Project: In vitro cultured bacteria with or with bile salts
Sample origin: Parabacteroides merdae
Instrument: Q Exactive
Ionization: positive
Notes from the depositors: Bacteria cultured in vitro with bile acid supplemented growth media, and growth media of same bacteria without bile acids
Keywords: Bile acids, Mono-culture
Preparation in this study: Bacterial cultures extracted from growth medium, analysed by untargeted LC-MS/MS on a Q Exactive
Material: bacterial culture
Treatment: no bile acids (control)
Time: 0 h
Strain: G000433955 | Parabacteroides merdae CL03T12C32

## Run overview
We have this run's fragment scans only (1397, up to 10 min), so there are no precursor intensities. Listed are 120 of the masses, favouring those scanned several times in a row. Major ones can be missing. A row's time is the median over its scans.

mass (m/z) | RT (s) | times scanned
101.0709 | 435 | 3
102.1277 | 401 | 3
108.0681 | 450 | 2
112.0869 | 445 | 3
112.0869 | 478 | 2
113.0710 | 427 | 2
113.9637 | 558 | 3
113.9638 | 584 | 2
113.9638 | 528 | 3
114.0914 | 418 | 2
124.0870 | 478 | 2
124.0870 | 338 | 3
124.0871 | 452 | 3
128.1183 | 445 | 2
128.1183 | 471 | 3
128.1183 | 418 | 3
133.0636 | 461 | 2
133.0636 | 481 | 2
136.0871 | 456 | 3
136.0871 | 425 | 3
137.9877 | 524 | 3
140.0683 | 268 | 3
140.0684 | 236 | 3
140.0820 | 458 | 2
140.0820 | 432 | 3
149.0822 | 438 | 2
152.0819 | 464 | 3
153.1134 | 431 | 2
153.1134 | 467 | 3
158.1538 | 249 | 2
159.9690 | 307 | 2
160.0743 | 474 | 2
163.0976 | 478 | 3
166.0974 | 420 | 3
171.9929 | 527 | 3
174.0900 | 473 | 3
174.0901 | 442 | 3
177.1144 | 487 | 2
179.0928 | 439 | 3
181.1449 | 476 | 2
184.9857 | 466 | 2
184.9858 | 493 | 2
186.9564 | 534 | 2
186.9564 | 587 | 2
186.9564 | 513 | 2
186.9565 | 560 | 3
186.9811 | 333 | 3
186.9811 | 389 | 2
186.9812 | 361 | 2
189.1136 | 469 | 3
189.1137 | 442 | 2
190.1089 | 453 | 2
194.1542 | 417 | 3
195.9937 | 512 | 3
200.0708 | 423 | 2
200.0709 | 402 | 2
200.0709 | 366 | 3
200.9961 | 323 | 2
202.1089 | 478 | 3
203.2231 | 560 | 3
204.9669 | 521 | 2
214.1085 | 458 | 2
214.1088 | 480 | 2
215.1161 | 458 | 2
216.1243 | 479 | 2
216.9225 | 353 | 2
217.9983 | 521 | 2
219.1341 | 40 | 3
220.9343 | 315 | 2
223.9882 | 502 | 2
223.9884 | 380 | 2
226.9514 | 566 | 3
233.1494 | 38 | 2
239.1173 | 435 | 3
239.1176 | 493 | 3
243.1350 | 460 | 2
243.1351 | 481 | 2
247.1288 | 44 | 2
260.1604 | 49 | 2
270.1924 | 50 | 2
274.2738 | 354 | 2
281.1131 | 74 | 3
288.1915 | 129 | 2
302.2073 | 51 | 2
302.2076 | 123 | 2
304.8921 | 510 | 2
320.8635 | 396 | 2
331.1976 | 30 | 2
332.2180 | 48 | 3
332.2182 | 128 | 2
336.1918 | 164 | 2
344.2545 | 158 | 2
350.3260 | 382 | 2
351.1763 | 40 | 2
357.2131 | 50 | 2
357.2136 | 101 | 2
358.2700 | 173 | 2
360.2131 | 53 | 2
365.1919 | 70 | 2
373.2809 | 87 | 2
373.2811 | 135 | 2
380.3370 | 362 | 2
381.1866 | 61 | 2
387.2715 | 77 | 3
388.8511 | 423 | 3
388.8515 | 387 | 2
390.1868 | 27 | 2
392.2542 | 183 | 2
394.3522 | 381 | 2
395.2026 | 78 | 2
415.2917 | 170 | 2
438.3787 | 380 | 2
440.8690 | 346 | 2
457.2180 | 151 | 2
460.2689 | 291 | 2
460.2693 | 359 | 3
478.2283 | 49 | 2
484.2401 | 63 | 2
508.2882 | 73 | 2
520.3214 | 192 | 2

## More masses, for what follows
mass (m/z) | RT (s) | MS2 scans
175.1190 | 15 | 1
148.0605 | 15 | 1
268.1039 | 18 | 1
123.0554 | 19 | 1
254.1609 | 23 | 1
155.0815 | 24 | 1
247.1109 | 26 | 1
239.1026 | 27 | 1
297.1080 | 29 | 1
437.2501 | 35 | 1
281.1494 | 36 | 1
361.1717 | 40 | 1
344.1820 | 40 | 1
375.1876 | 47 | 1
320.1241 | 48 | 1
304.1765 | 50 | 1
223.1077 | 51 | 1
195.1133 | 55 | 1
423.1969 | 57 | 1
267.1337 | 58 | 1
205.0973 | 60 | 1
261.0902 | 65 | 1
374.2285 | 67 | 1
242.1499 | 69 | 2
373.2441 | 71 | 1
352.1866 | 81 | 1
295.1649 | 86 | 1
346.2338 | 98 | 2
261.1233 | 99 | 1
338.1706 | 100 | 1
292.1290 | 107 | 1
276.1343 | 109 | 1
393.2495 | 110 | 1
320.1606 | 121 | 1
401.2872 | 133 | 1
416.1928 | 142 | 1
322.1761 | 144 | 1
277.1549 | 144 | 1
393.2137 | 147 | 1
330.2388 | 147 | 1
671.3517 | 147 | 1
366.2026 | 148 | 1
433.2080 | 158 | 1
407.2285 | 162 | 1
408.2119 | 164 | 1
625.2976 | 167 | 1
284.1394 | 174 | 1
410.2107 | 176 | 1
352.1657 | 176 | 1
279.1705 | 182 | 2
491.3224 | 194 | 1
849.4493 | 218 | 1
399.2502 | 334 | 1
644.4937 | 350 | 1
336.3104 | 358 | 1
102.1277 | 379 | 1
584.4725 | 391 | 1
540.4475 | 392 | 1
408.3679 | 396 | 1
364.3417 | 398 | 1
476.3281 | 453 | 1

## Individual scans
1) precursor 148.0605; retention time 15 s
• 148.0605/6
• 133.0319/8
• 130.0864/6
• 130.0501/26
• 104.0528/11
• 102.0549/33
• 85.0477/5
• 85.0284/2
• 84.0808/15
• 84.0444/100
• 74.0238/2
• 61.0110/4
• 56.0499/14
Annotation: Level 2: glutamic acid | C5H9NO4 | [M+H]+ | NC(CCC(=O)O)C(=O)O. (Organic acids and derivatives / Carboxylic acids and derivatives).
Annotated peaks: 148.0605 = C5H10NO4+ (precursor); 130.0501 = C5H8NO3+ (H2O lost); 102.0549 = C4H8NO2+ (CH2O2 lost); 85.0284 = C4H5O2+ (CH5NO2 lost); 84.0444 = C4H6NO+ (CH2O2 + H2O lost); 56.0499 = C3H6N+ (C2H4O4 lost)

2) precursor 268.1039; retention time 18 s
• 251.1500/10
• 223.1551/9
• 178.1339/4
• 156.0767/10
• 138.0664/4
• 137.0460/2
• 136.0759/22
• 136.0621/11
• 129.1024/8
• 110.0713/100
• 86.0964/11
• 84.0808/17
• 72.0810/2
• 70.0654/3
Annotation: [M+H]+ of C10H13N5O4; best candidate, uncertain: Adenosine, Nc1ncnc2c1ncn2C1OC(CO)C(O)C1O. Class: Purine nucleosides. This scan alone may not settle the call.
Possible structures for C10H13N5O4 [M+H]+ (probability): Adenosine, Nc1ncnc2c1ncn2C1OC(CO)C(O)C1O: 0.67; other: 0.33
Annotated peaks: 156.0767 = C6H10N3O2+ (C4H4N2O2 lost); 136.0759 = C8H10NO+ (C2H4N4O3 lost); 136.0621 = C5H6N5+ (C5H8O4 lost); 110.0713 = C5H8N3+ (C5H6N2O4 lost); 84.0808 = C5H10N+ (C5H4N4O4 lost)

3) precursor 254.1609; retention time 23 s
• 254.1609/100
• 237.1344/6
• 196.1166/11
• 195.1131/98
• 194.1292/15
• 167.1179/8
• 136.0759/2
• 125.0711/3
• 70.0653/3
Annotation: Tentatively Verpacamide A, NC(N)=NCCCC1NC(=O)C2CCCN2C1=O or a related isomer (C11H19N5O2, [M+H]+). Class: Carboxylic acids and derivatives.
Annotated peaks: 254.1609 = C11H20N5O2+ (precursor); 237.1344 = C11H17N4O2+ (NH3 lost); 195.1131 = C10H15N2O2+ (CH5N3 lost); 194.1292 = C10H16N3O+ (CH4N2O lost); 167.1179 = C9H15N2O+ (C2H5N3O lost)

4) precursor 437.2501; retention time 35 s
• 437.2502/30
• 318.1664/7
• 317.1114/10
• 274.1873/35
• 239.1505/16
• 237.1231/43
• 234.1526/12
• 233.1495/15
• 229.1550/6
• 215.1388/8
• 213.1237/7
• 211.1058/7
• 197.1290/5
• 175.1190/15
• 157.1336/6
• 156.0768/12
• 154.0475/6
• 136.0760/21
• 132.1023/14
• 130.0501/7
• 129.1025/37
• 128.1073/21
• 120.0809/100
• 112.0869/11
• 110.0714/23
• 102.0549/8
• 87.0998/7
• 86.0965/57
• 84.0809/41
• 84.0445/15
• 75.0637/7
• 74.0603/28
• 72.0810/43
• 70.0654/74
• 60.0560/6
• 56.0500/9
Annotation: Tentatively Val-Arg-Tyr, CC(C)C(N)C(=O)NC(CCCN=C(N)N)C(=O)NC(Cc1ccc(O)cc1)C(=O)O or a related isomer (C20H32N6O5, [M+H]+).
Possible structures for C20H32N6O5 [M+H]+ (probability): Val-Arg-Tyr, CC(C)C(N)C(=O)NC(CCCN=C(N)N)C(=O)NC(Cc1ccc(O)cc1)C(=O)O: 0.38; other: 0.62
Annotated peaks: 437.2502 = C20H33N6O5+ (precursor); 274.1873 = C11H24N5O3+ (C9H9NO2 lost); 239.1505 = C11H19N4O2+ (C9H14N2O3 lost); 237.1231 = C12H17N2O3+; 233.1495 = C10H21N2O4+; 229.1550 = C11H21N2O3+; 215.1388 = C10H19N2O3+; 213.1237 = C10H17N2O3+; 197.1290 = C10H17N2O2+; 175.1190 = C6H15N4O2+; 157.1336 = C8H17N2O+; 156.0768 = C6H10N3O2+; 136.0760 = C8H10NO+; 132.1023 = C6H14NO2+; 130.0501 = C5H8NO3+; 129.1025 = C6H13N2O+; 128.1073 = C7H14NO+; 120.0809 = C8H10N+; 112.0869 = C5H10N3+; 110.0714 = C5H8N3+; 102.0549 = C4H8NO2+; 86.0965 = C5H12N+; 84.0809 = C5H10N+; 84.0445 = C4H6NO+; 74.0603 = C3H8NO+; 72.0810 = C4H10N+; 70.0654 = C4H8N+; 56.0500 = C3H6N+

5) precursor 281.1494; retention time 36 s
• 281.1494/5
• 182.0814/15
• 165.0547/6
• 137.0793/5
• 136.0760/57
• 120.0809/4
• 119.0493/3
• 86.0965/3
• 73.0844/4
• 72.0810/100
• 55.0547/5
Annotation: Val-Tyr, C14H20N2O4, [M+H]+, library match (level 2). SMILES CC(C)C(N)C(=O)NC(Cc1ccc(O)cc1)C(=O)O. Compound class: Organic acids and derivatives > Carboxylic acids and derivatives.
Annotated peaks: 281.1494 = C14H21N2O4+ (precursor); 182.0814 = C9H12NO3+ (C5H9NO lost); 165.0547 = C9H9O3+ (C5H12N2O lost); 136.0760 = C8H10NO+ tyrosine immonium; 119.0493 = C8H7O+ (C6H14N2O3 lost); 72.0810 = C4H10N+ valine immonium; 55.0547 = C4H7+

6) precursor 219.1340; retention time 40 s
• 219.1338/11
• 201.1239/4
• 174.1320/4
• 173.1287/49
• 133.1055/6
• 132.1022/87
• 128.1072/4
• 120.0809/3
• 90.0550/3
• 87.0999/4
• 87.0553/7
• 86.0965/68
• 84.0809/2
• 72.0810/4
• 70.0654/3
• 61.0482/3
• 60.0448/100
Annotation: Serylleucine, C9H18N2O4, [M+H]+, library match (level 2). SMILES CC(C)CC(NC(=O)C(N)CO)C(=O)O Regioisomers cannot be ruled out by MS2. Belongs to Carboxylic acids and derivatives.
Annotated peaks: 219.1338 = C9H19N2O4+ (precursor); 201.1239 = C9H17N2O3+ (H2O lost); 173.1287 = C8H17N2O2+ (CH2O2 lost); 132.1022 = C6H14NO2+ (C3H5NO2 lost); 128.1072 = C7H14NO+ (C2H5NO3 lost); 90.0550 = C3H8NO2+ (C6H11NO2 lost); 87.0553 = C3H7N2O+ (C6H12O3 lost); 86.0965 = C5H12N+ (C4H7NO4 lost); 72.0810 = C4H10N+ (C5H9NO4 lost); 70.0654 = C4H8N+ (C5H11NO4 lost); 60.0448 = C2H6NO+ (C7H13NO3 lost)

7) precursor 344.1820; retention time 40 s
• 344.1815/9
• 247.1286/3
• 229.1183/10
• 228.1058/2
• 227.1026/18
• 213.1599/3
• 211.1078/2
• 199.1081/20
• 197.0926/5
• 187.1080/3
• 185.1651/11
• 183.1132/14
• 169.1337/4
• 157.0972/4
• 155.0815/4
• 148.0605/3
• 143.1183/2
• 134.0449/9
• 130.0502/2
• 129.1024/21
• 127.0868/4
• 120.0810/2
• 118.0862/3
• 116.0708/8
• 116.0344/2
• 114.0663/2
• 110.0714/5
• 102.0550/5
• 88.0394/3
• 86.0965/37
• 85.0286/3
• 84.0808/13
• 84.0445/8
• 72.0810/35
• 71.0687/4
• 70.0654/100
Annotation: Tentatively Pro-Glu-Val, CC(C)C(NC(=O)C(CCC(=O)O)NC(=O)C1CCCN1)C(=O)O or a related isomer (C15H25N3O6, [M+H]+).
Annotated peaks: 344.1815 = C15H26N3O6+ (precursor); 229.1183 = C10H17N2O4+ (C5H9NO2 lost); 227.1026 = C10H15N2O4+ (C5H11NO2 lost); 199.1081 = C9H15N2O3+ (C6H11NO3 lost); 197.0926 = C9H13N2O3+ (C6H13NO3 lost); 185.1651 = C10H21N2O+ (C5H5NO5 lost); 183.1132 = C9H15N2O2+ (C6H11NO4 lost); 157.0972 = C7H13N2O2+ (C8H13NO4 lost); 155.0815 = C7H11N2O2+ (C8H15NO4 lost); 134.0449 = C4H8NO4+; 129.1024 = C6H13N2O+; 127.0868 = C6H11N2O+; 116.0708 = C5H10NO2+; 110.0714 = C5H8N3+; 102.0550 = C4H8NO2+; 86.0965 = C5H12N+; 84.0808 = C5H10N+; 84.0445 = C4H6NO+; 72.0810 = C4H10N+; 70.0654 = C4H8N+

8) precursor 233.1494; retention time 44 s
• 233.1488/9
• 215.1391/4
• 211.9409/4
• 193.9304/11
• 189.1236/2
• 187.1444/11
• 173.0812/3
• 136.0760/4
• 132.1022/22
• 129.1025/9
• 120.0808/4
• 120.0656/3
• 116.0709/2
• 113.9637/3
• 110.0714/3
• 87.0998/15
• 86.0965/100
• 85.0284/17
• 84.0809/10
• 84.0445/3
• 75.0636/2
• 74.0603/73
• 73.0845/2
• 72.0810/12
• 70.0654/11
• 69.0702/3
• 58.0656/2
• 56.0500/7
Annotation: C10H20N2O4, [M+H]+: Threonylleucine or an isomer (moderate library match). CC(C)CC(NC(=O)C(N)C(C)O)C(=O)O The isomer Thr-Ile (CCC(C)C(NC(=O)C(N)C(C)O)C(=O)O) fits about as well. (Carboxylic acids and derivatives).
Annotated peaks: 233.1488 = C10H21N2O4+ (precursor); 187.1444 = C9H19N2O2+ (CH2O2 lost); 132.1022 = C6H14NO2+ (C4H7NO2 lost); 129.1025 = C6H13N2O+ (C4H8O3 lost); 120.0808 = C8H10N+; 86.0965 = C5H12N+ (C5H9NO4 lost); 84.0809 = C5H10N+ (C5H11NO4 lost); 84.0445 = C4H6NO+ (C6H15NO3 lost); 74.0603 = C3H8NO+ (C7H13NO3 lost); 72.0810 = C4H10N+ (C6H11NO4 lost); 70.0654 = C4H8N+ (C6H13NO4 lost); 69.0702 = C5H9+ (C5H12N2O4 lost); 58.0656 = C3H8N+ (C7H13NO4 lost); 56.0500 = C3H6N+ (C7H15NO4 lost)

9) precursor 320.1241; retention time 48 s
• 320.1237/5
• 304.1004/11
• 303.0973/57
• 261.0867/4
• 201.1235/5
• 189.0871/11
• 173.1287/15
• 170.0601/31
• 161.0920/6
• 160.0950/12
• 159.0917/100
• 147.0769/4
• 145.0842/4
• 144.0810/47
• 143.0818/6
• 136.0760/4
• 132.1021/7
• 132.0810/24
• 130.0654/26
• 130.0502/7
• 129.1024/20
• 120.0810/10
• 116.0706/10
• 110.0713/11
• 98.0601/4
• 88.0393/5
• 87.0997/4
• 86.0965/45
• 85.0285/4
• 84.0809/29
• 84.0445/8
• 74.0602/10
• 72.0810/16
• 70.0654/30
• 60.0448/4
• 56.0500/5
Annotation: Likely Tryptophyl-Aspartate, NC(Cc1c[nH]c2ccccc12)C(=O)NC(CC(=O)O)C(=O)O or a close isomer (C15H17N3O5, [M+H]+). Class: Carboxylic acids and derivatives.
Annotated peaks: 320.1237 = C15H18N3O5+ (precursor); 303.0973 = C15H15N2O5+ (NH3 lost); 189.0871 = C7H13N2O4+ (C8H5NO lost); 170.0601 = C11H8NO+ (C4H10N2O4 lost); 161.0920 = C6H13N2O3+ (C9H5NO2 lost); 159.0917 = C10H11N2+ (C5H7NO5 lost); 147.0769 = C5H11N2O3+ (C10H7NO2 lost); 144.0810 = C10H10N+ (C5H8N2O5 lost); 143.0818 = C6H11N2O2+ (C9H7NO3 lost); 136.0760 = C8H10NO+ (C7H8N2O4 lost); 132.0810 = C9H10N+ (C6H8N2O5 lost); 130.0654 = C9H8N+ (C6H10N2O5 lost); 130.0502 = C5H8NO3+ (C10H10N2O2 lost); 129.1024 = C6H13N2O+ (C9H5NO4 lost); 120.0810 = C8H10N+; 116.0706 = C5H10NO2+; 110.0713 = C5H8N3+; 88.0393 = C3H6NO2+; 86.0965 = C5H12N+; 84.0809 = C5H10N+; 84.0445 = C4H6NO+; 74.0602 = C3H8NO+; 72.0810 = C4H10N+; 70.0654 = C4H8N+; 60.0448 = C2H6NO+; 56.0500 = C3H6N+

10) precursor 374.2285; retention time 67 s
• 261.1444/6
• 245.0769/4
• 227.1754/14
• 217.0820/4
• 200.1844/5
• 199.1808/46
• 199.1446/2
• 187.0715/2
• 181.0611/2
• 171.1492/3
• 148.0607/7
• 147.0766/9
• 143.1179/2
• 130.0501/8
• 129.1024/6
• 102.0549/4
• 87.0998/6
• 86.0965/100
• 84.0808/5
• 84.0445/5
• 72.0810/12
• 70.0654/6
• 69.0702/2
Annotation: Tentatively Ile-Ile-Glu, CCC(C)C(N)C(=O)NC(C(=O)NC(CCC(=O)O)C(=O)O)C(C)CC or a related isomer (C17H31N3O6, [M+H]+).
Possible structures for C17H31N3O6 [M+H]+ (probability): Ile-Ile-Glu, CCC(C)C(N)C(=O)NC(C(=O)NC(CCC(=O)O)C(=O)O)C(C)CC: 0.16; Leu-Leu-Glu, CC(C)CC(N)C(=O)NC(CC(C)C)C(=O)NC(CCC(=O)O)C(=O)O: 0.10; Ile-Leu-Glu, CCC(C)C(N)C(=O)NC(CC(C)C)C(=O)NC(CCC(=O)O)C(=O)O: 0.07; Leu-Ile-Glu, CCC(C)C(NC(=O)C(N)CC(C)C)C(=O)NC(CCC(=O)O)C(=O)O: 0.05; other: 0.62
Annotated peaks: 261.1444 = C11H21N2O5+ (C6H11NO lost); 227.1754 = C12H23N2O2+ (C5H9NO4 lost); 217.0820 = C8H13N2O5+ (C9H19NO lost); 199.1808 = C11H23N2O+ (C6H9NO5 lost); 148.0607 = C5H10NO4+; 147.0766 = C5H11N2O3+; 130.0501 = C5H8NO3+; 129.1024 = C6H13N2O+; 102.0549 = C4H8NO2+; 86.0965 = C5H12N+; 84.0808 = C5H10N+; 84.0445 = C4H6NO+; 72.0810 = C4H10N+; 70.0654 = C4H8N+

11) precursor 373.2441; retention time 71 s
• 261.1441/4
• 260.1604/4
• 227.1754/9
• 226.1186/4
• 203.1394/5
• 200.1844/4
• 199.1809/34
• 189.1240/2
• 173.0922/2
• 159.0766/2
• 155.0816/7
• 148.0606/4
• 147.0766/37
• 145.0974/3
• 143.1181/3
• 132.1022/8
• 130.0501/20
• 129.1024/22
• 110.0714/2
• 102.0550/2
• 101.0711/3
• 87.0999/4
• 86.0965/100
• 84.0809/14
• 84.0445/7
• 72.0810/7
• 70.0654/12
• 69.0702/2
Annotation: Tentatively Ile-Ile-Gln, CCC(C)C(N)C(=O)NC(C(=O)NC(CCC(N)=O)C(=O)O)C(C)CC or a related isomer (C17H32N4O5, [M+H]+). Class: Polypeptides.
Possible structures for C17H32N4O5 [M+H]+ (probability): Ile-Ile-Gln, CCC(C)C(N)C(=O)NC(C(=O)NC(CCC(N)=O)C(=O)O)C(C)CC: 0.12; Ile-Leu-Gln, CCC(C)C(N)C(=O)NC(CC(C)C)C(=O)NC(CCC(N)=O)C(=O)O: 0.04; Leu-Leu-Gln, CC(C)CC(N)C(=O)NC(CC(C)C)C(=O)NC(CCC(N)=O)C(=O)O: 0.03; other: 0.81
Annotated peaks: 227.1754 = C12H23N2O2+ (C5H10N2O3 lost); 203.1394 = C9H19N2O3+ (C8H14N2O2 lost); 199.1809 = C11H23N2O+ (C6H10N2O4 lost); 155.0816 = C7H11N2O2+; 148.0606 = C5H10NO4+; 147.0766 = C5H11N2O3+; 132.1022 = C6H14NO2+; 130.0501 = C5H8NO3+; 129.1024 = C6H13N2O+; 86.0965 = C5H12N+; 84.0809 = C5H10N+; 84.0445 = C4H6NO+; 72.0810 = C4H10N+; 70.0654 = C4H8N+

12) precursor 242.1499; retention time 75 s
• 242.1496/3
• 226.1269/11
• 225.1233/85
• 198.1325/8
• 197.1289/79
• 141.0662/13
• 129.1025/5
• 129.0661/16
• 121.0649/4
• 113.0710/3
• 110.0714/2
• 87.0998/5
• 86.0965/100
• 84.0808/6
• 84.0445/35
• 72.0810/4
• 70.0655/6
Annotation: Tentatively CC(C)CC1NC(=O)C(CCC(N)=O)NC1=O or a related isomer (C11H19N3O3, [M+H]+). Class: Carboxylic acids and derivatives.
Annotated peaks: 242.1496 = C11H20N3O3+ (precursor); 225.1233 = C11H17N2O3+ (NH3 lost); 197.1289 = C10H17N2O2+ (CH3NO lost); 141.0662 = C6H9N2O2+ (C5H11NO lost); 129.1025 = C6H13N2O+ (C5H7NO2 lost); 129.0661 = C5H9N2O2+ (C6H11NO lost); 86.0965 = C5H12N+ (C6H8N2O3 lost); 84.0808 = C5H10N+ (C6H10N2O3 lost); 84.0445 = C4H6NO+ (C7H14N2O2 lost); 72.0810 = C4H10N+ (C7H10N2O3 lost); 70.0655 = C4H8N+ (C7H12N2O3 lost)

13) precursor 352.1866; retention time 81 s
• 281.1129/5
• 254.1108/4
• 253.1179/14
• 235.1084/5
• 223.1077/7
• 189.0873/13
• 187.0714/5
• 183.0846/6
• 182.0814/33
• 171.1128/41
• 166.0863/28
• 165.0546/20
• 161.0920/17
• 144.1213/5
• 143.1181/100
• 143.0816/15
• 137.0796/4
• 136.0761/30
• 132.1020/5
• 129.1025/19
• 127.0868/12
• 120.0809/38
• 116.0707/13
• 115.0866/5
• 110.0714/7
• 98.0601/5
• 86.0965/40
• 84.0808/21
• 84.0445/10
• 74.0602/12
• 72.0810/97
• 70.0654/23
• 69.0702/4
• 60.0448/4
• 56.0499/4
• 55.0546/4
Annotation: Tentatively Ala-Val-Tyr, CC(N)C(=O)NC(C(=O)NC(Cc1ccc(O)cc1)C(=O)O)C(C)C or a related isomer (C17H25N3O5, [M+H]+).
Annotated peaks: 281.1129 = C13H17N2O5+ (C4H9N lost); 253.1179 = C12H17N2O4+ (C5H9NO lost); 235.1084 = C12H15N2O3+ (C5H11NO2 lost); 223.1077 = C11H15N2O3+ (C6H11NO2 lost); 189.0873 = C7H13N2O4+ (C10H13NO lost); 187.0714 = C7H11N2O4+ (C10H15NO lost); 182.0814 = C9H12NO3+ (C8H14N2O2 lost); 171.1128 = C8H15N2O2+ (C9H11NO3 lost); 166.0863 = C9H12NO2+ (C8H14N2O3 lost); 165.0546 = C9H9O3+ (C8H17N3O2 lost); 161.0920 = C6H13N2O3+ (C11H13NO2 lost); 143.1181 = C7H15N2O+; 143.0816 = C6H11N2O2+; 136.0761 = C8H10NO+; 132.1020 = C6H14NO2+; 129.1025 = C6H13N2O+; 127.0868 = C6H11N2O+; 120.0809 = C8H10N+; 116.0707 = C5H10NO2+; 115.0866 = C5H11N2O+; 110.0714 = C5H8N3+; 98.0601 = C5H8NO+; 86.0965 = C5H12N+; 84.0808 = C5H10N+; 84.0445 = C4H6NO+; 74.0602 = C3H8NO+; 72.0810 = C4H10N+; 70.0654 = C4H8N+; 55.0546 = C4H7+

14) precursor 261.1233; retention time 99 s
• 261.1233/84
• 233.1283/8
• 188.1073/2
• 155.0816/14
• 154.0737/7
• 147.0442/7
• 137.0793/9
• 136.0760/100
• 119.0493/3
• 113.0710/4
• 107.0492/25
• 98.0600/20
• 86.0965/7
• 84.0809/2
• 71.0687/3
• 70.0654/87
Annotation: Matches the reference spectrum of cyclo(tyrosyl-prolyl). Formula C14H16N2O3, ion [M+H]+, structure O=C1C(Cc2ccc(O)cc2)N=C(O)C2CCCN12. (Carboxylic acids and derivatives).
Annotated peaks: 261.1233 = C14H17N2O3+ (precursor); 233.1283 = C13H17N2O2+ (CO lost); 188.1073 = C12H14NO+ (C2H3NO2 lost); 155.0816 = C7H11N2O2+ (C7H6O lost); 147.0442 = C9H7O2+ (C5H10N2O lost); 136.0760 = C8H10NO+ tyrosine immonium; 119.0493 = C8H7O+ (C6H10N2O2 lost); 113.0710 = C5H9N2O+ (C9H8O2 lost); 107.0492 = C7H7O+ hydroxybenzyl; 98.0600 = C5H8NO+ (C9H9NO2 lost); 70.0654 = C4H8N+ pyrrolinium (proline/pyrrolidine immonium)

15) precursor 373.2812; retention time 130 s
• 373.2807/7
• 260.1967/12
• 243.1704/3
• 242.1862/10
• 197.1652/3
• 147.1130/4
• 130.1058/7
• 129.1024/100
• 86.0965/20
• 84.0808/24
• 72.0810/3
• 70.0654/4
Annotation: Tentatively Lys-Ile-Leu, CCC(C)C(NC(=O)C(N)CCCCN)C(=O)NC(CC(C)C)C(=O)O or a related isomer (C18H36N4O4, [M+H]+). Class: Polypeptides.
Annotated peaks: 373.2807 = C18H37N4O4+ (precursor); 260.1967 = C12H26N3O3+ (C6H11NO lost); 242.1862 = C12H24N3O2+ (C6H13NO2 lost); 129.1024 = C6H13N2O+; 86.0965 = C5H12N+; 84.0808 = C5H10N+; 70.0654 = C4H8N+

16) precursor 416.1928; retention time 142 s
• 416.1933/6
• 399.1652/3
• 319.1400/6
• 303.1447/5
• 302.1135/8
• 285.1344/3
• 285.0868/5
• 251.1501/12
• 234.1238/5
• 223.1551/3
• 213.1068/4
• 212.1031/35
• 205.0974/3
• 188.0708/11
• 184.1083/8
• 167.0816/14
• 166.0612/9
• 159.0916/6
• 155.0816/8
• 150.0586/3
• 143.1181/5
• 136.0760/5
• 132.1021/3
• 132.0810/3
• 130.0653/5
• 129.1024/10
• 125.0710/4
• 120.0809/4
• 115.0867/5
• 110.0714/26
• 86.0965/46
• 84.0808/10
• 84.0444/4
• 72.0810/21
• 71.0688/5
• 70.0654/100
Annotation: Tentatively NC(=O)CC(NC(=O)C1CCCN1)C(=O)NC(Cc1c[nH]c2ccccc12)C(=O)O or a related isomer (C20H25N5O5, [M+H]+). Class: Carboxylic acids and derivatives.
Annotated peaks: 416.1933 = C20H26N5O5+ (precursor); 319.1400 = C15H19N4O4+ (C5H7NO lost); 303.1447 = C15H19N4O3+ (C5H7NO2 lost); 302.1135 = C15H16N3O4+ (C5H10N2O lost); 285.0868 = C15H13N2O4+ (C5H13N3O lost); 251.1501 = C12H19N4O2+ (C8H7NO3 lost); 234.1238 = C12H16N3O2+ (C8H10N2O3 lost); 212.1031 = C9H14N3O3+; 188.0708 = C11H10NO2+; 184.1083 = C8H14N3O2+; 167.0816 = C8H11N2O2+; 166.0612 = C7H8N3O2+; 159.0916 = C10H11N2+; 155.0816 = C7H11N2O2+; 143.1181 = C7H15N2O+; 136.0760 = C8H10NO+; 130.0653 = C9H8N+; 129.1024 = C6H13N2O+; 120.0809 = C8H10N+; 115.0867 = C5H11N2O+; 110.0714 = C5H8N3+; 86.0965 = C5H12N+; 84.0808 = C5H10N+; 72.0810 = C4H10N+; 70.0654 = C4H8N+

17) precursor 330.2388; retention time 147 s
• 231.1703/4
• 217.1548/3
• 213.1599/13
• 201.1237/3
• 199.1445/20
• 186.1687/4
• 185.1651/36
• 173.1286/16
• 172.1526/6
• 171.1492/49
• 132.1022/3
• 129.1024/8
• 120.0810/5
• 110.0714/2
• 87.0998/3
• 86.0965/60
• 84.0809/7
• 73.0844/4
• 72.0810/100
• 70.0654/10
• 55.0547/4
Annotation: Tentatively Val-Val-Ile, CCC(C)C(NC(=O)C(NC(=O)C(N)C(C)C)C(C)C)C(=O)O or a related isomer (C16H31N3O4, [M+H]+).
Possible structures for C16H31N3O4 [M+H]+ (probability): Val-Val-Ile, CCC(C)C(NC(=O)C(NC(=O)C(N)C(C)C)C(C)C)C(=O)O: 0.21; Val-Ile-Val, CCC(C)C(NC(=O)C(N)C(C)C)C(=O)NC(C(=O)O)C(C)C: 0.13; other: 0.66
Annotated peaks: 231.1703 = C11H23N2O3+ (C5H9NO lost); 213.1599 = C11H21N2O2+ (C5H11NO2 lost); 199.1445 = C10H19N2O2+ (C6H13NO2 lost); 185.1651 = C10H21N2O+ (C6H11NO3 lost); 173.1286 = C8H17N2O2+ (C8H15NO2 lost); 171.1492 = C9H19N2O+ (C7H13NO3 lost); 129.1024 = C6H13N2O+; 120.0810 = C8H10N+; 86.0965 = C5H12N+; 84.0809 = C5H10N+; 72.0810 = C4H10N+; 70.0654 = C4H8N+

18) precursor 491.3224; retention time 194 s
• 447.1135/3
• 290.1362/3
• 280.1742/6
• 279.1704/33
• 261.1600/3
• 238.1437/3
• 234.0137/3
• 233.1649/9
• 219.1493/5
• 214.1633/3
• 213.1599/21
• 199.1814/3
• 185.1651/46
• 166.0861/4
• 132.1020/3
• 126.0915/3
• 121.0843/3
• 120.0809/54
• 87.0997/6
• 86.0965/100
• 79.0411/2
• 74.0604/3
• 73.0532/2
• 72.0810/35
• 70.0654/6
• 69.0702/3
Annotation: Tentatively CC(C)CC(N)C(=O)NC(CC(C)C)C(=O)NC(C(=O)NC(Cc1ccccc1)C(=O)O)C(C)C or a related isomer (C26H42N4O5, [M+H]+). Class: Polypeptides.
Annotated peaks: 279.1704 = C15H23N2O3+; 233.1649 = C14H21N2O+; 219.1493 = C13H19N2O+; 213.1599 = C11H21N2O2+; 185.1651 = C10H21N2O+; 120.0809 = C8H10N+; 86.0965 = C5H12N+; 72.0810 = C4H10N+; 70.0654 = C4H8N+

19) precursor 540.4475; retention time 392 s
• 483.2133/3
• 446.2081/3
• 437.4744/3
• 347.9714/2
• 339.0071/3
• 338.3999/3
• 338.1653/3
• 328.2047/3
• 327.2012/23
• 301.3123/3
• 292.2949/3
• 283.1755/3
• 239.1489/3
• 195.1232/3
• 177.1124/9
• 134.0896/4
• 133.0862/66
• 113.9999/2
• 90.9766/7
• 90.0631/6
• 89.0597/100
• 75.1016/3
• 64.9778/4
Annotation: Tentatively CCCCCCCCCCCCCCOCCOCCOCCOCCOCCOCCOCCO or a related isomer (C28H58O8, [M+NH4]+). Class: Organooxygen compounds.
Annotated peaks: 327.2012 = C14H31O8+

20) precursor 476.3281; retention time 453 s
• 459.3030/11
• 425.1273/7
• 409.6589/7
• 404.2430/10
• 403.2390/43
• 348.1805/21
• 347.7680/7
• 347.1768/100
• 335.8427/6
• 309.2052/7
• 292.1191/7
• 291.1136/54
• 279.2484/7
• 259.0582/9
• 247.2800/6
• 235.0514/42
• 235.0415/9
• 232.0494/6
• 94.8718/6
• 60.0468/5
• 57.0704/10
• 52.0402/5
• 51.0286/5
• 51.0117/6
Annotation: [M+NH4]+ of C28H43O3P; best candidate, uncertain: bis(2,4-ditert-butylphenyl) hydrogen phosphite, CC(C)(C)c1ccc(OP(O)Oc2ccc(C(C)(C)C)cc2C(C)(C)C)c(C(C)(C)C)c1. Class: Benzene and substituted derivatives.
Possible structures for C28H43O3P [M+NH4]+ (probability): bis(2,4-ditert-butylphenyl) hydrogen phosphite, CC(C)(C)c1ccc(OP(O)Oc2ccc(C(C)(C)C)cc2C(C)(C)C)c(C(C)(C)C)c1: 0.56; other: 0.44
Annotated peaks: 459.3030 = C28H44O3P+ (NH3 lost); 403.2390 = C24H36O3P+ (C4H11N lost); 347.1768 = C20H28O3P+ (C8H19N lost); 291.1136 = C16H20O3P+ (C12H27N lost); 235.0514 = C12H12O3P+; 57.0704 = C4H9+

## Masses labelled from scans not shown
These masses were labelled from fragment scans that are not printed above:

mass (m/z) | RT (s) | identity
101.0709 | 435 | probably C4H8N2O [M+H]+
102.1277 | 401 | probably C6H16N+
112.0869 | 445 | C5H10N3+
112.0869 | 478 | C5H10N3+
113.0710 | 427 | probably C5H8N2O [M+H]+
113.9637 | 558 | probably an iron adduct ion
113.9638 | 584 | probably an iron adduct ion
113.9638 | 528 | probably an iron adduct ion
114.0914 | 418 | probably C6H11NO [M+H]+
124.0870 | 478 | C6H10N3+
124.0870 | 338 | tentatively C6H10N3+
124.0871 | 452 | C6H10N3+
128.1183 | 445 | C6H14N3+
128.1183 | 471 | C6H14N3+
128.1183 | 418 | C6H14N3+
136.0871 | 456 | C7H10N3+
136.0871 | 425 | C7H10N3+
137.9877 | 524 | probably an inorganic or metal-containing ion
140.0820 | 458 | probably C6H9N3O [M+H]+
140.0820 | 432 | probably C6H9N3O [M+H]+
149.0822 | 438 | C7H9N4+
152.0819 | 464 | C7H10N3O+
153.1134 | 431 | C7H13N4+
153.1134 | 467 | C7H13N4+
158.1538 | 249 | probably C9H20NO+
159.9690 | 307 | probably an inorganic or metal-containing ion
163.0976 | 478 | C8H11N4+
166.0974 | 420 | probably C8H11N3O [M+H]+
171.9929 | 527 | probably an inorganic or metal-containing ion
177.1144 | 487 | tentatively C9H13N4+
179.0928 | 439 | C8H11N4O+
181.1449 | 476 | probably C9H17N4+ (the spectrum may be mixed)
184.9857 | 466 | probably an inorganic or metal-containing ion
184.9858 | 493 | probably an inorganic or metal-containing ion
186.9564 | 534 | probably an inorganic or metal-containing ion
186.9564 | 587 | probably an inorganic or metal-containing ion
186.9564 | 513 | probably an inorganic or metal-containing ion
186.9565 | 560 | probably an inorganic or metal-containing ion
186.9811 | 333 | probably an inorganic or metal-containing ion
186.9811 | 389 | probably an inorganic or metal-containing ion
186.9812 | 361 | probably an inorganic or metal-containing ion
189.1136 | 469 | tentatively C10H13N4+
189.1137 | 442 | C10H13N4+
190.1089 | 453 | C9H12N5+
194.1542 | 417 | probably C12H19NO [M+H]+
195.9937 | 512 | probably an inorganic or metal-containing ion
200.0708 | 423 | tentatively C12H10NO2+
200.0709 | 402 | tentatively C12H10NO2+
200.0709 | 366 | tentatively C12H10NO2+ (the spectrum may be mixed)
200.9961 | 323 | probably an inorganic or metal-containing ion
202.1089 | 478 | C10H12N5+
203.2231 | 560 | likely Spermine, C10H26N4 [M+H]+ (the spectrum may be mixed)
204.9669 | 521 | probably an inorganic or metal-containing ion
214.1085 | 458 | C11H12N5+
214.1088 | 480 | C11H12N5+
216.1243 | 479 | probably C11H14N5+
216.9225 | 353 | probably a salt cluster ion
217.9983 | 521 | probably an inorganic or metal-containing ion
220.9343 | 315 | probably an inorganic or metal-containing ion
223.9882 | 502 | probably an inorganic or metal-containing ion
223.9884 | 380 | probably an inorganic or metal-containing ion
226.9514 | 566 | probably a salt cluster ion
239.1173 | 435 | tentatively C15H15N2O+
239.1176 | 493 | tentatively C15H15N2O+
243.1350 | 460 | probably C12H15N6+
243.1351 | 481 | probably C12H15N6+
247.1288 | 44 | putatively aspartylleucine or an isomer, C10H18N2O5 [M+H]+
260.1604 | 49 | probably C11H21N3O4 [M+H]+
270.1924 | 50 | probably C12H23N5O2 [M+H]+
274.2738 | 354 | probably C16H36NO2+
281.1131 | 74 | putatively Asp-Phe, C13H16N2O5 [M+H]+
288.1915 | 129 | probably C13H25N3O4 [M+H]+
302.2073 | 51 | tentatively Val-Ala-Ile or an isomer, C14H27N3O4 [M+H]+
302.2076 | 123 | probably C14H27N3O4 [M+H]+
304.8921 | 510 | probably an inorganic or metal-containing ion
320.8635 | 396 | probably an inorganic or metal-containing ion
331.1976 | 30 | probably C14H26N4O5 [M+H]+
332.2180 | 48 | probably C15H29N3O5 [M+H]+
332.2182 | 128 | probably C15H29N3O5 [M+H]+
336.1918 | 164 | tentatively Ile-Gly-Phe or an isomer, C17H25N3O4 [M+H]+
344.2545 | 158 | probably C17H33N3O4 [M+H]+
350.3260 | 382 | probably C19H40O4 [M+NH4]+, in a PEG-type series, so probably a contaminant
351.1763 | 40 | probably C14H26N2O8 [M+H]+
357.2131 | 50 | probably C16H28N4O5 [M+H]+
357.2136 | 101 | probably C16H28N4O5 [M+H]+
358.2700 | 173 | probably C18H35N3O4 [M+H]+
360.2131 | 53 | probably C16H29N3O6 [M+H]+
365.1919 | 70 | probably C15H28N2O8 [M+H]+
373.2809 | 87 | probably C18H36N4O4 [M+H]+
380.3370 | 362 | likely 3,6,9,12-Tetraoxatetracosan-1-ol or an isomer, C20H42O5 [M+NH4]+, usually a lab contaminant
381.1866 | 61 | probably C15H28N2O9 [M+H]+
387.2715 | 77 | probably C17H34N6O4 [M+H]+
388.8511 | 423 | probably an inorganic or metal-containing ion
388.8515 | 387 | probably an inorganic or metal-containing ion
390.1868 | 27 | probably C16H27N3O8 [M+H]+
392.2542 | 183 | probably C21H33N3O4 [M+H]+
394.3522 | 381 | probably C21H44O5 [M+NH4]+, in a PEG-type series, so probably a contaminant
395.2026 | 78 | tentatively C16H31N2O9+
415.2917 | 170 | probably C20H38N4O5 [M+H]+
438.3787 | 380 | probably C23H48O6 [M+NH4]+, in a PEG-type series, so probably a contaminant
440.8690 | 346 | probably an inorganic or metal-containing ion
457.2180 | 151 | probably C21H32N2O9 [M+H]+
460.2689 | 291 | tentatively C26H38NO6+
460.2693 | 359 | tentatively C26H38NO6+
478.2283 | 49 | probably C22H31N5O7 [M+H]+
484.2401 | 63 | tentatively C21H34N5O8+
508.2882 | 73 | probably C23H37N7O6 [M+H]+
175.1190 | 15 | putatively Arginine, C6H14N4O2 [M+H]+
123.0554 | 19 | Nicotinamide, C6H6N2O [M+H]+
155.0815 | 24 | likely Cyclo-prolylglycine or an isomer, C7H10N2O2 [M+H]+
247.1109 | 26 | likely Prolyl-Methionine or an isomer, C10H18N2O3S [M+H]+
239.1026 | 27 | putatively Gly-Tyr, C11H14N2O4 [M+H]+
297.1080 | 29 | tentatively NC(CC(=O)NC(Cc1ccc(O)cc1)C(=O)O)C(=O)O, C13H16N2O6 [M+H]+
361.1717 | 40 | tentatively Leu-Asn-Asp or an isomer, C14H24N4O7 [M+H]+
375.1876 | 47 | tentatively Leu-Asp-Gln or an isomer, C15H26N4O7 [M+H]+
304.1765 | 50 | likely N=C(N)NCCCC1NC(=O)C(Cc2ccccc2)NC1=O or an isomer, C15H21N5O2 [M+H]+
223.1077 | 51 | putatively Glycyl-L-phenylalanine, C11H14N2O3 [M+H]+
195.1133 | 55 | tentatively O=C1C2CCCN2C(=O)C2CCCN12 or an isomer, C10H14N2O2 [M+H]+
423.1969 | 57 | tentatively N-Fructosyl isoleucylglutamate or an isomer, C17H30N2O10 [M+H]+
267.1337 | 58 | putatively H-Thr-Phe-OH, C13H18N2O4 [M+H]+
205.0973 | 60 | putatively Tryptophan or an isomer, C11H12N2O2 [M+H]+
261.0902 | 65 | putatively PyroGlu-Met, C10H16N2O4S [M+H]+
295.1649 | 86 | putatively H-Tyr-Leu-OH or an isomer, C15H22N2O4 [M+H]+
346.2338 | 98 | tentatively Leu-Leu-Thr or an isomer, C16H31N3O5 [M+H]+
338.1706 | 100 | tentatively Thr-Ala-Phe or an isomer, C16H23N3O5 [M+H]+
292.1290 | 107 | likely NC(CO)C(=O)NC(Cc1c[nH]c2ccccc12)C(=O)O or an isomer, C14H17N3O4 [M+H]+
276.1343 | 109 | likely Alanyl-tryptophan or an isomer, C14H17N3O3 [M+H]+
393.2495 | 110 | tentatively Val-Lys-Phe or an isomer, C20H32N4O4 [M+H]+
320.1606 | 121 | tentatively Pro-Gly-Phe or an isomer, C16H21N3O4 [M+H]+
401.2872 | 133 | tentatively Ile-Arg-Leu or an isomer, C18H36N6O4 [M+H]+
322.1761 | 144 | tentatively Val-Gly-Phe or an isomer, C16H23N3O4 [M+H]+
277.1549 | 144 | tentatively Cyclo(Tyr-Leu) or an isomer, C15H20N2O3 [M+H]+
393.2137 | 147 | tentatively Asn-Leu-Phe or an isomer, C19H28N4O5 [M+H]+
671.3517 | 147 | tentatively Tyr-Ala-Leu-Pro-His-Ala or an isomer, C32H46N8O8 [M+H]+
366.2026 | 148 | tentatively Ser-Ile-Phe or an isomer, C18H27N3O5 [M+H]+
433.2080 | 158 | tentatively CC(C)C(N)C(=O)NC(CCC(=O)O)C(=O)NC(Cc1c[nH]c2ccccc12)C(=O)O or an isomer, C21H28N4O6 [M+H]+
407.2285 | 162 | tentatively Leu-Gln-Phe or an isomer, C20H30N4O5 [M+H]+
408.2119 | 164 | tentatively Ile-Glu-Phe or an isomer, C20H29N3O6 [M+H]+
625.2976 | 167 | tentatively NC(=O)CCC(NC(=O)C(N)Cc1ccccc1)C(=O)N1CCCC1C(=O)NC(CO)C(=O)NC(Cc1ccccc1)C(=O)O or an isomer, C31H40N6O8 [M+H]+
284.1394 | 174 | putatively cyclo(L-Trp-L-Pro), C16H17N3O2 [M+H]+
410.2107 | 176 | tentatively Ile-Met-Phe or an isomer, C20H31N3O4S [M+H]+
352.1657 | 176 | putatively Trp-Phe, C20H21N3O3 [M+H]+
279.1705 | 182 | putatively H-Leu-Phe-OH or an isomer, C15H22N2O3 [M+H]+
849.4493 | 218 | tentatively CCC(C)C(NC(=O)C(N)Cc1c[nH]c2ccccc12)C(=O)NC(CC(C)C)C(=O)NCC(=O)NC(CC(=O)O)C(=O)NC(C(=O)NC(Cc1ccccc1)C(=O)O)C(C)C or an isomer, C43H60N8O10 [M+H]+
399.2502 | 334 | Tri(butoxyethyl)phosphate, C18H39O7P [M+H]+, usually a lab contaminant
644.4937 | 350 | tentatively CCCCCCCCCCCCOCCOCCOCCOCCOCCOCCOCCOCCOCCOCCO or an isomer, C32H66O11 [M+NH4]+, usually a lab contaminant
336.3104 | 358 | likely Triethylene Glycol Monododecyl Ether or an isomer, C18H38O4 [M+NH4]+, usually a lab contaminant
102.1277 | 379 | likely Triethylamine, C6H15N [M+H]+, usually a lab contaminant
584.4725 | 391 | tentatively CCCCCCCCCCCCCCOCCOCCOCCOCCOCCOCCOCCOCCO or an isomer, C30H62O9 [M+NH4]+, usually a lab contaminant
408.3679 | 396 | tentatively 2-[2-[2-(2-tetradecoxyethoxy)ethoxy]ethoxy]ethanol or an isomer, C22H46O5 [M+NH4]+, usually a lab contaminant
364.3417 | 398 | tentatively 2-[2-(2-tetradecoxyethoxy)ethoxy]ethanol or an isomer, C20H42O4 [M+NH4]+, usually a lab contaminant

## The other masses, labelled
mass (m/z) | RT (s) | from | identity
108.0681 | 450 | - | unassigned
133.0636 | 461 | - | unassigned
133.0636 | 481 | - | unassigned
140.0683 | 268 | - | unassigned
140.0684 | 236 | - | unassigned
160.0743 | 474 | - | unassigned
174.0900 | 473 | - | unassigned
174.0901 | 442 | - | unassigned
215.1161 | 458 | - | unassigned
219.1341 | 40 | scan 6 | putatively Serylleucine or an isomer, C9H18N2O4 [M+H]+
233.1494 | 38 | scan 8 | tentatively Threonylleucine or an isomer, C10H20N2O4 [M+H]+
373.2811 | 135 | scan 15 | tentatively Lys-Ile-Leu or an isomer, C18H36N4O4 [M+H]+
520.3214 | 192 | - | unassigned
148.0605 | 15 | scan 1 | putatively glutamic acid, C5H9NO4 [M+H]+
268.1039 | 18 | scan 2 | tentatively Adenosine, C10H13N5O4 [M+H]+
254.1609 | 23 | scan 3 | tentatively Verpacamide A or an isomer, C11H19N5O2 [M+H]+
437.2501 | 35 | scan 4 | tentatively Val-Arg-Tyr or an isomer, C20H32N6O5 [M+H]+
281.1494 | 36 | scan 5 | putatively Val-Tyr, C14H20N2O4 [M+H]+
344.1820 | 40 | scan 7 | tentatively Pro-Glu-Val or an isomer, C15H25N3O6 [M+H]+
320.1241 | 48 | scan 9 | likely Tryptophyl-Aspartate or an isomer, C15H17N3O5 [M+H]+
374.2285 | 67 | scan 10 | tentatively Ile-Ile-Glu or an isomer, C17H31N3O6 [M+H]+
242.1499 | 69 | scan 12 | tentatively CC(C)CC1NC(=O)C(CCC(N)=O)NC1=O or an isomer, C11H19N3O3 [M+H]+
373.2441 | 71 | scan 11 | tentatively Ile-Ile-Gln or an isomer, C17H32N4O5 [M+H]+
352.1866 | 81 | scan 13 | tentatively Ala-Val-Tyr or an isomer, C17H25N3O5 [M+H]+
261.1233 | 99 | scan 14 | putatively cyclo(tyrosyl-prolyl), C14H16N2O3 [M+H]+
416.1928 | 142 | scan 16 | tentatively NC(=O)CC(NC(=O)C1CCCN1)C(=O)NC(Cc1c[nH]c2ccccc12)C(=O)O or an isomer, C20H25N5O5 [M+H]+
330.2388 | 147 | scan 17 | tentatively Val-Val-Ile or an isomer, C16H31N3O4 [M+H]+
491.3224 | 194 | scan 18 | tentatively CC(C)CC(N)C(=O)NC(CC(C)C)C(=O)NC(C(=O)NC(Cc1ccccc1)C(=O)O)C(C)C or an isomer, C26H42N4O5 [M+H]+
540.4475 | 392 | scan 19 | tentatively CCCCCCCCCCCCCCOCCOCCOCCOCCOCCOCCOCCO or an isomer, C28H58O8 [M+NH4]+, usually a lab contaminant
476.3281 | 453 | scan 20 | tentatively bis(2,4-ditert-butylphenyl) hydrogen phosphite, C28H43O3P [M+NH4]+, usually a lab contaminant

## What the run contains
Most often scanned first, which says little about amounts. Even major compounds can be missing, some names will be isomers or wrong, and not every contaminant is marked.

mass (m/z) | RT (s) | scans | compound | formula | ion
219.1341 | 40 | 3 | putatively Serylleucine or an isomer | C9H18N2O4 | [M+H]+
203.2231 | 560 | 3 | likely Spermine (the spectrum may be mixed) | C10H26N4 | [M+H]+
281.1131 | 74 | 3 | putatively Asp-Phe | C13H16N2O5 | [M+H]+
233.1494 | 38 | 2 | tentatively Threonylleucine or an isomer | C10H20N2O4 | [M+H]+
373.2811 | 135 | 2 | tentatively Lys-Ile-Leu or an isomer | C18H36N4O4 | [M+H]+
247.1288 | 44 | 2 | putatively aspartylleucine or an isomer | C10H18N2O5 | [M+H]+
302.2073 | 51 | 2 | tentatively Val-Ala-Ile or an isomer | C14H27N3O4 | [M+H]+
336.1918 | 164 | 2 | tentatively Ile-Gly-Phe or an isomer | C17H25N3O4 | [M+H]+
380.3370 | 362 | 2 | likely 3,6,9,12-Tetraoxatetracosan-1-ol or an isomer, usually a lab contaminant | C20H42O5 | [M+NH4]+
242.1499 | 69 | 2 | tentatively CC(C)CC1NC(=O)C(CCC(N)=O)NC1=O or an isomer | C11H19N3O3 | [M+H]+
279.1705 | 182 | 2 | putatively H-Leu-Phe-OH or an isomer | C15H22N2O3 | [M+H]+
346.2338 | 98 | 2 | tentatively Leu-Leu-Thr or an isomer | C16H31N3O5 | [M+H]+
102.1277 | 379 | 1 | likely Triethylamine, usually a lab contaminant | C6H15N | [M+H]+
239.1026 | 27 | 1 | putatively Gly-Tyr | C11H14N2O4 | [M+H]+
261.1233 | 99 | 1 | putatively cyclo(tyrosyl-prolyl) | C14H16N2O3 | [M+H]+
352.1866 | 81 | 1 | tentatively Ala-Val-Tyr or an isomer | C17H25N3O5 | [M+H]+
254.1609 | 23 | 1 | tentatively Verpacamide A or an isomer | C11H19N5O2 | [M+H]+
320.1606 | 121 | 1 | tentatively Pro-Gly-Phe or an isomer | C16H21N3O4 | [M+H]+
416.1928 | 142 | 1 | tentatively NC(=O)CC(NC(=O)C1CCCN1)C(=O)NC(Cc1c[nH]c2ccccc12)C(=O)O or an isomer | C20H25N5O5 | [M+H]+
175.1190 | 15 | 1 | putatively Arginine | C6H14N4O2 | [M+H]+
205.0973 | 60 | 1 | putatively Tryptophan or an isomer | C11H12N2O2 | [M+H]+
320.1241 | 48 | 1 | likely Tryptophyl-Aspartate or an isomer | C15H17N3O5 | [M+H]+
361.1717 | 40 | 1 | tentatively Leu-Asn-Asp or an isomer | C14H24N4O7 | [M+H]+
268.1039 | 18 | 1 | tentatively Adenosine | C10H13N5O4 | [M+H]+
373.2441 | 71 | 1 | tentatively Ile-Ile-Gln or an isomer | C17H32N4O5 | [M+H]+
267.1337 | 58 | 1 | putatively H-Thr-Phe-OH | C13H18N2O4 | [M+H]+
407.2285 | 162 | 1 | tentatively Leu-Gln-Phe or an isomer | C20H30N4O5 | [M+H]+
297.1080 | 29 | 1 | tentatively NC(CC(=O)NC(Cc1ccc(O)cc1)C(=O)O)C(=O)O | C13H16N2O6 | [M+H]+
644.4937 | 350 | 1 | tentatively CCCCCCCCCCCCOCCOCCOCCOCCOCCOCCOCCOCCOCCOCCO or an isomer, usually a lab contaminant | C32H66O11 | [M+NH4]+
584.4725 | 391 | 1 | tentatively CCCCCCCCCCCCCCOCCOCCOCCOCCOCCOCCOCCOCCO or an isomer, usually a lab contaminant | C30H62O9 | [M+NH4]+
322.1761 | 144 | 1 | tentatively Val-Gly-Phe or an isomer | C16H23N3O4 | [M+H]+
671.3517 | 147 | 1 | tentatively Tyr-Ala-Leu-Pro-His-Ala or an isomer | C32H46N8O8 | [M+H]+
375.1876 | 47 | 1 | tentatively Leu-Asp-Gln or an isomer | C15H26N4O7 | [M+H]+
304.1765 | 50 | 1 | likely N=C(N)NCCCC1NC(=O)C(Cc2ccccc2)NC1=O or an isomer | C15H21N5O2 | [M+H]+
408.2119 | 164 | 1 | tentatively Ile-Glu-Phe or an isomer | C20H29N3O6 | [M+H]+
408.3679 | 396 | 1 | tentatively 2-[2-[2-(2-tetradecoxyethoxy)ethoxy]ethoxy]ethanol or an isomer, usually a lab contaminant | C22H46O5 | [M+NH4]+
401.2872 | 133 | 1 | tentatively Ile-Arg-Leu or an isomer | C18H36N6O4 | [M+H]+
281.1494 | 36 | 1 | putatively Val-Tyr | C14H20N2O4 | [M+H]+
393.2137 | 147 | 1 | tentatively Asn-Leu-Phe or an isomer | C19H28N4O5 | [M+H]+
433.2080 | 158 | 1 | tentatively CC(C)C(N)C(=O)NC(CCC(=O)O)C(=O)NC(Cc1c[nH]c2ccccc12)C(=O)O or an isomer | C21H28N4O6 | [M+H]+
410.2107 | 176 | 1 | tentatively Ile-Met-Phe or an isomer | C20H31N3O4S | [M+H]+
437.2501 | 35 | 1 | tentatively Val-Arg-Tyr or an isomer | C20H32N6O5 | [M+H]+
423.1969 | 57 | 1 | tentatively N-Fructosyl isoleucylglutamate or an isomer | C17H30N2O10 | [M+H]+
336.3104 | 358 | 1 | likely Triethylene Glycol Monododecyl Ether or an isomer, usually a lab contaminant | C18H38O4 | [M+NH4]+
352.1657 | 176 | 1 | putatively Trp-Phe | C20H21N3O3 | [M+H]+
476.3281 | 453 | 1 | tentatively bis(2,4-ditert-butylphenyl) hydrogen phosphite, usually a lab contaminant | C28H43O3P | [M+NH4]+
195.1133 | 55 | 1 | tentatively O=C1C2CCCN2C(=O)C2CCCN12 or an isomer | C10H14N2O2 | [M+H]+
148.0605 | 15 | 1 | putatively glutamic acid | C5H9NO4 | [M+H]+
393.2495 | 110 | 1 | tentatively Val-Lys-Phe or an isomer | C20H32N4O4 | [M+H]+
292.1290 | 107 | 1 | likely NC(CO)C(=O)NC(Cc1c[nH]c2ccccc12)C(=O)O or an isomer | C14H17N3O4 | [M+H]+
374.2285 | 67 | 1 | tentatively Ile-Ile-Glu or an isomer | C17H31N3O6 | [M+H]+
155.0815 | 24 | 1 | likely Cyclo-prolylglycine or an isomer | C7H10N2O2 | [M+H]+
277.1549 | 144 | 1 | tentatively Cyclo(Tyr-Leu) or an isomer | C15H20N2O3 | [M+H]+
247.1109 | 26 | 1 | likely Prolyl-Methionine or an isomer | C10H18N2O3S | [M+H]+
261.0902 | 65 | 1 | putatively PyroGlu-Met | C10H16N2O4S | [M+H]+
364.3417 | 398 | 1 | tentatively 2-[2-(2-tetradecoxyethoxy)ethoxy]ethanol or an isomer, usually a lab contaminant | C20H42O4 | [M+NH4]+
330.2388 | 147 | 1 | tentatively Val-Val-Ile or an isomer | C16H31N3O4 | [M+H]+
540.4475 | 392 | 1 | tentatively CCCCCCCCCCCCCCOCCOCCOCCOCCOCCOCCOCCO or an isomer, usually a lab contaminant | C28H58O8 | [M+NH4]+
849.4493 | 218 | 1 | tentatively CCC(C)C(NC(=O)C(N)Cc1c[nH]c2ccccc12)C(=O)NC(CC(C)C)C(=O)NCC(=O)NC(CC(=O)O)C(=O)NC(C(=O)NC(Cc1ccccc1)C(=O)O)C(C)C or an isomer | C43H60N8O10 | [M+H]+
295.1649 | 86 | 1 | putatively H-Tyr-Leu-OH or an isomer | C15H22N2O4 | [M+H]+
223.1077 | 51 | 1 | putatively Glycyl-L-phenylalanine | C11H14N2O3 | [M+H]+
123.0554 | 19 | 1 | Nicotinamide | C6H6N2O | [M+H]+
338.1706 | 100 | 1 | tentatively Thr-Ala-Phe or an isomer | C16H23N3O5 | [M+H]+
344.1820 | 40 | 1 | tentatively Pro-Glu-Val or an isomer | C15H25N3O6 | [M+H]+
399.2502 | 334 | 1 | Tri(butoxyethyl)phosphate, usually a lab contaminant | C18H39O7P | [M+H]+
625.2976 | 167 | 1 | tentatively NC(=O)CCC(NC(=O)C(N)Cc1ccccc1)C(=O)N1CCCC1C(=O)NC(CO)C(=O)NC(Cc1ccccc1)C(=O)O or an isomer | C31H40N6O8 | [M+H]+
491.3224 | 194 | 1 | tentatively CC(C)CC(N)C(=O)NC(CC(C)C)C(=O)NC(C(=O)NC(Cc1ccccc1)C(=O)O)C(C)C or an isomer | C26H42N4O5 | [M+H]+
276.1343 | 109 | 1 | likely Alanyl-tryptophan or an isomer | C14H17N3O3 | [M+H]+
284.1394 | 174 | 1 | putatively cyclo(L-Trp-L-Pro) | C16H17N3O2 | [M+H]+
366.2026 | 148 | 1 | tentatively Ser-Ile-Phe or an isomer | C18H27N3O5 | [M+H]+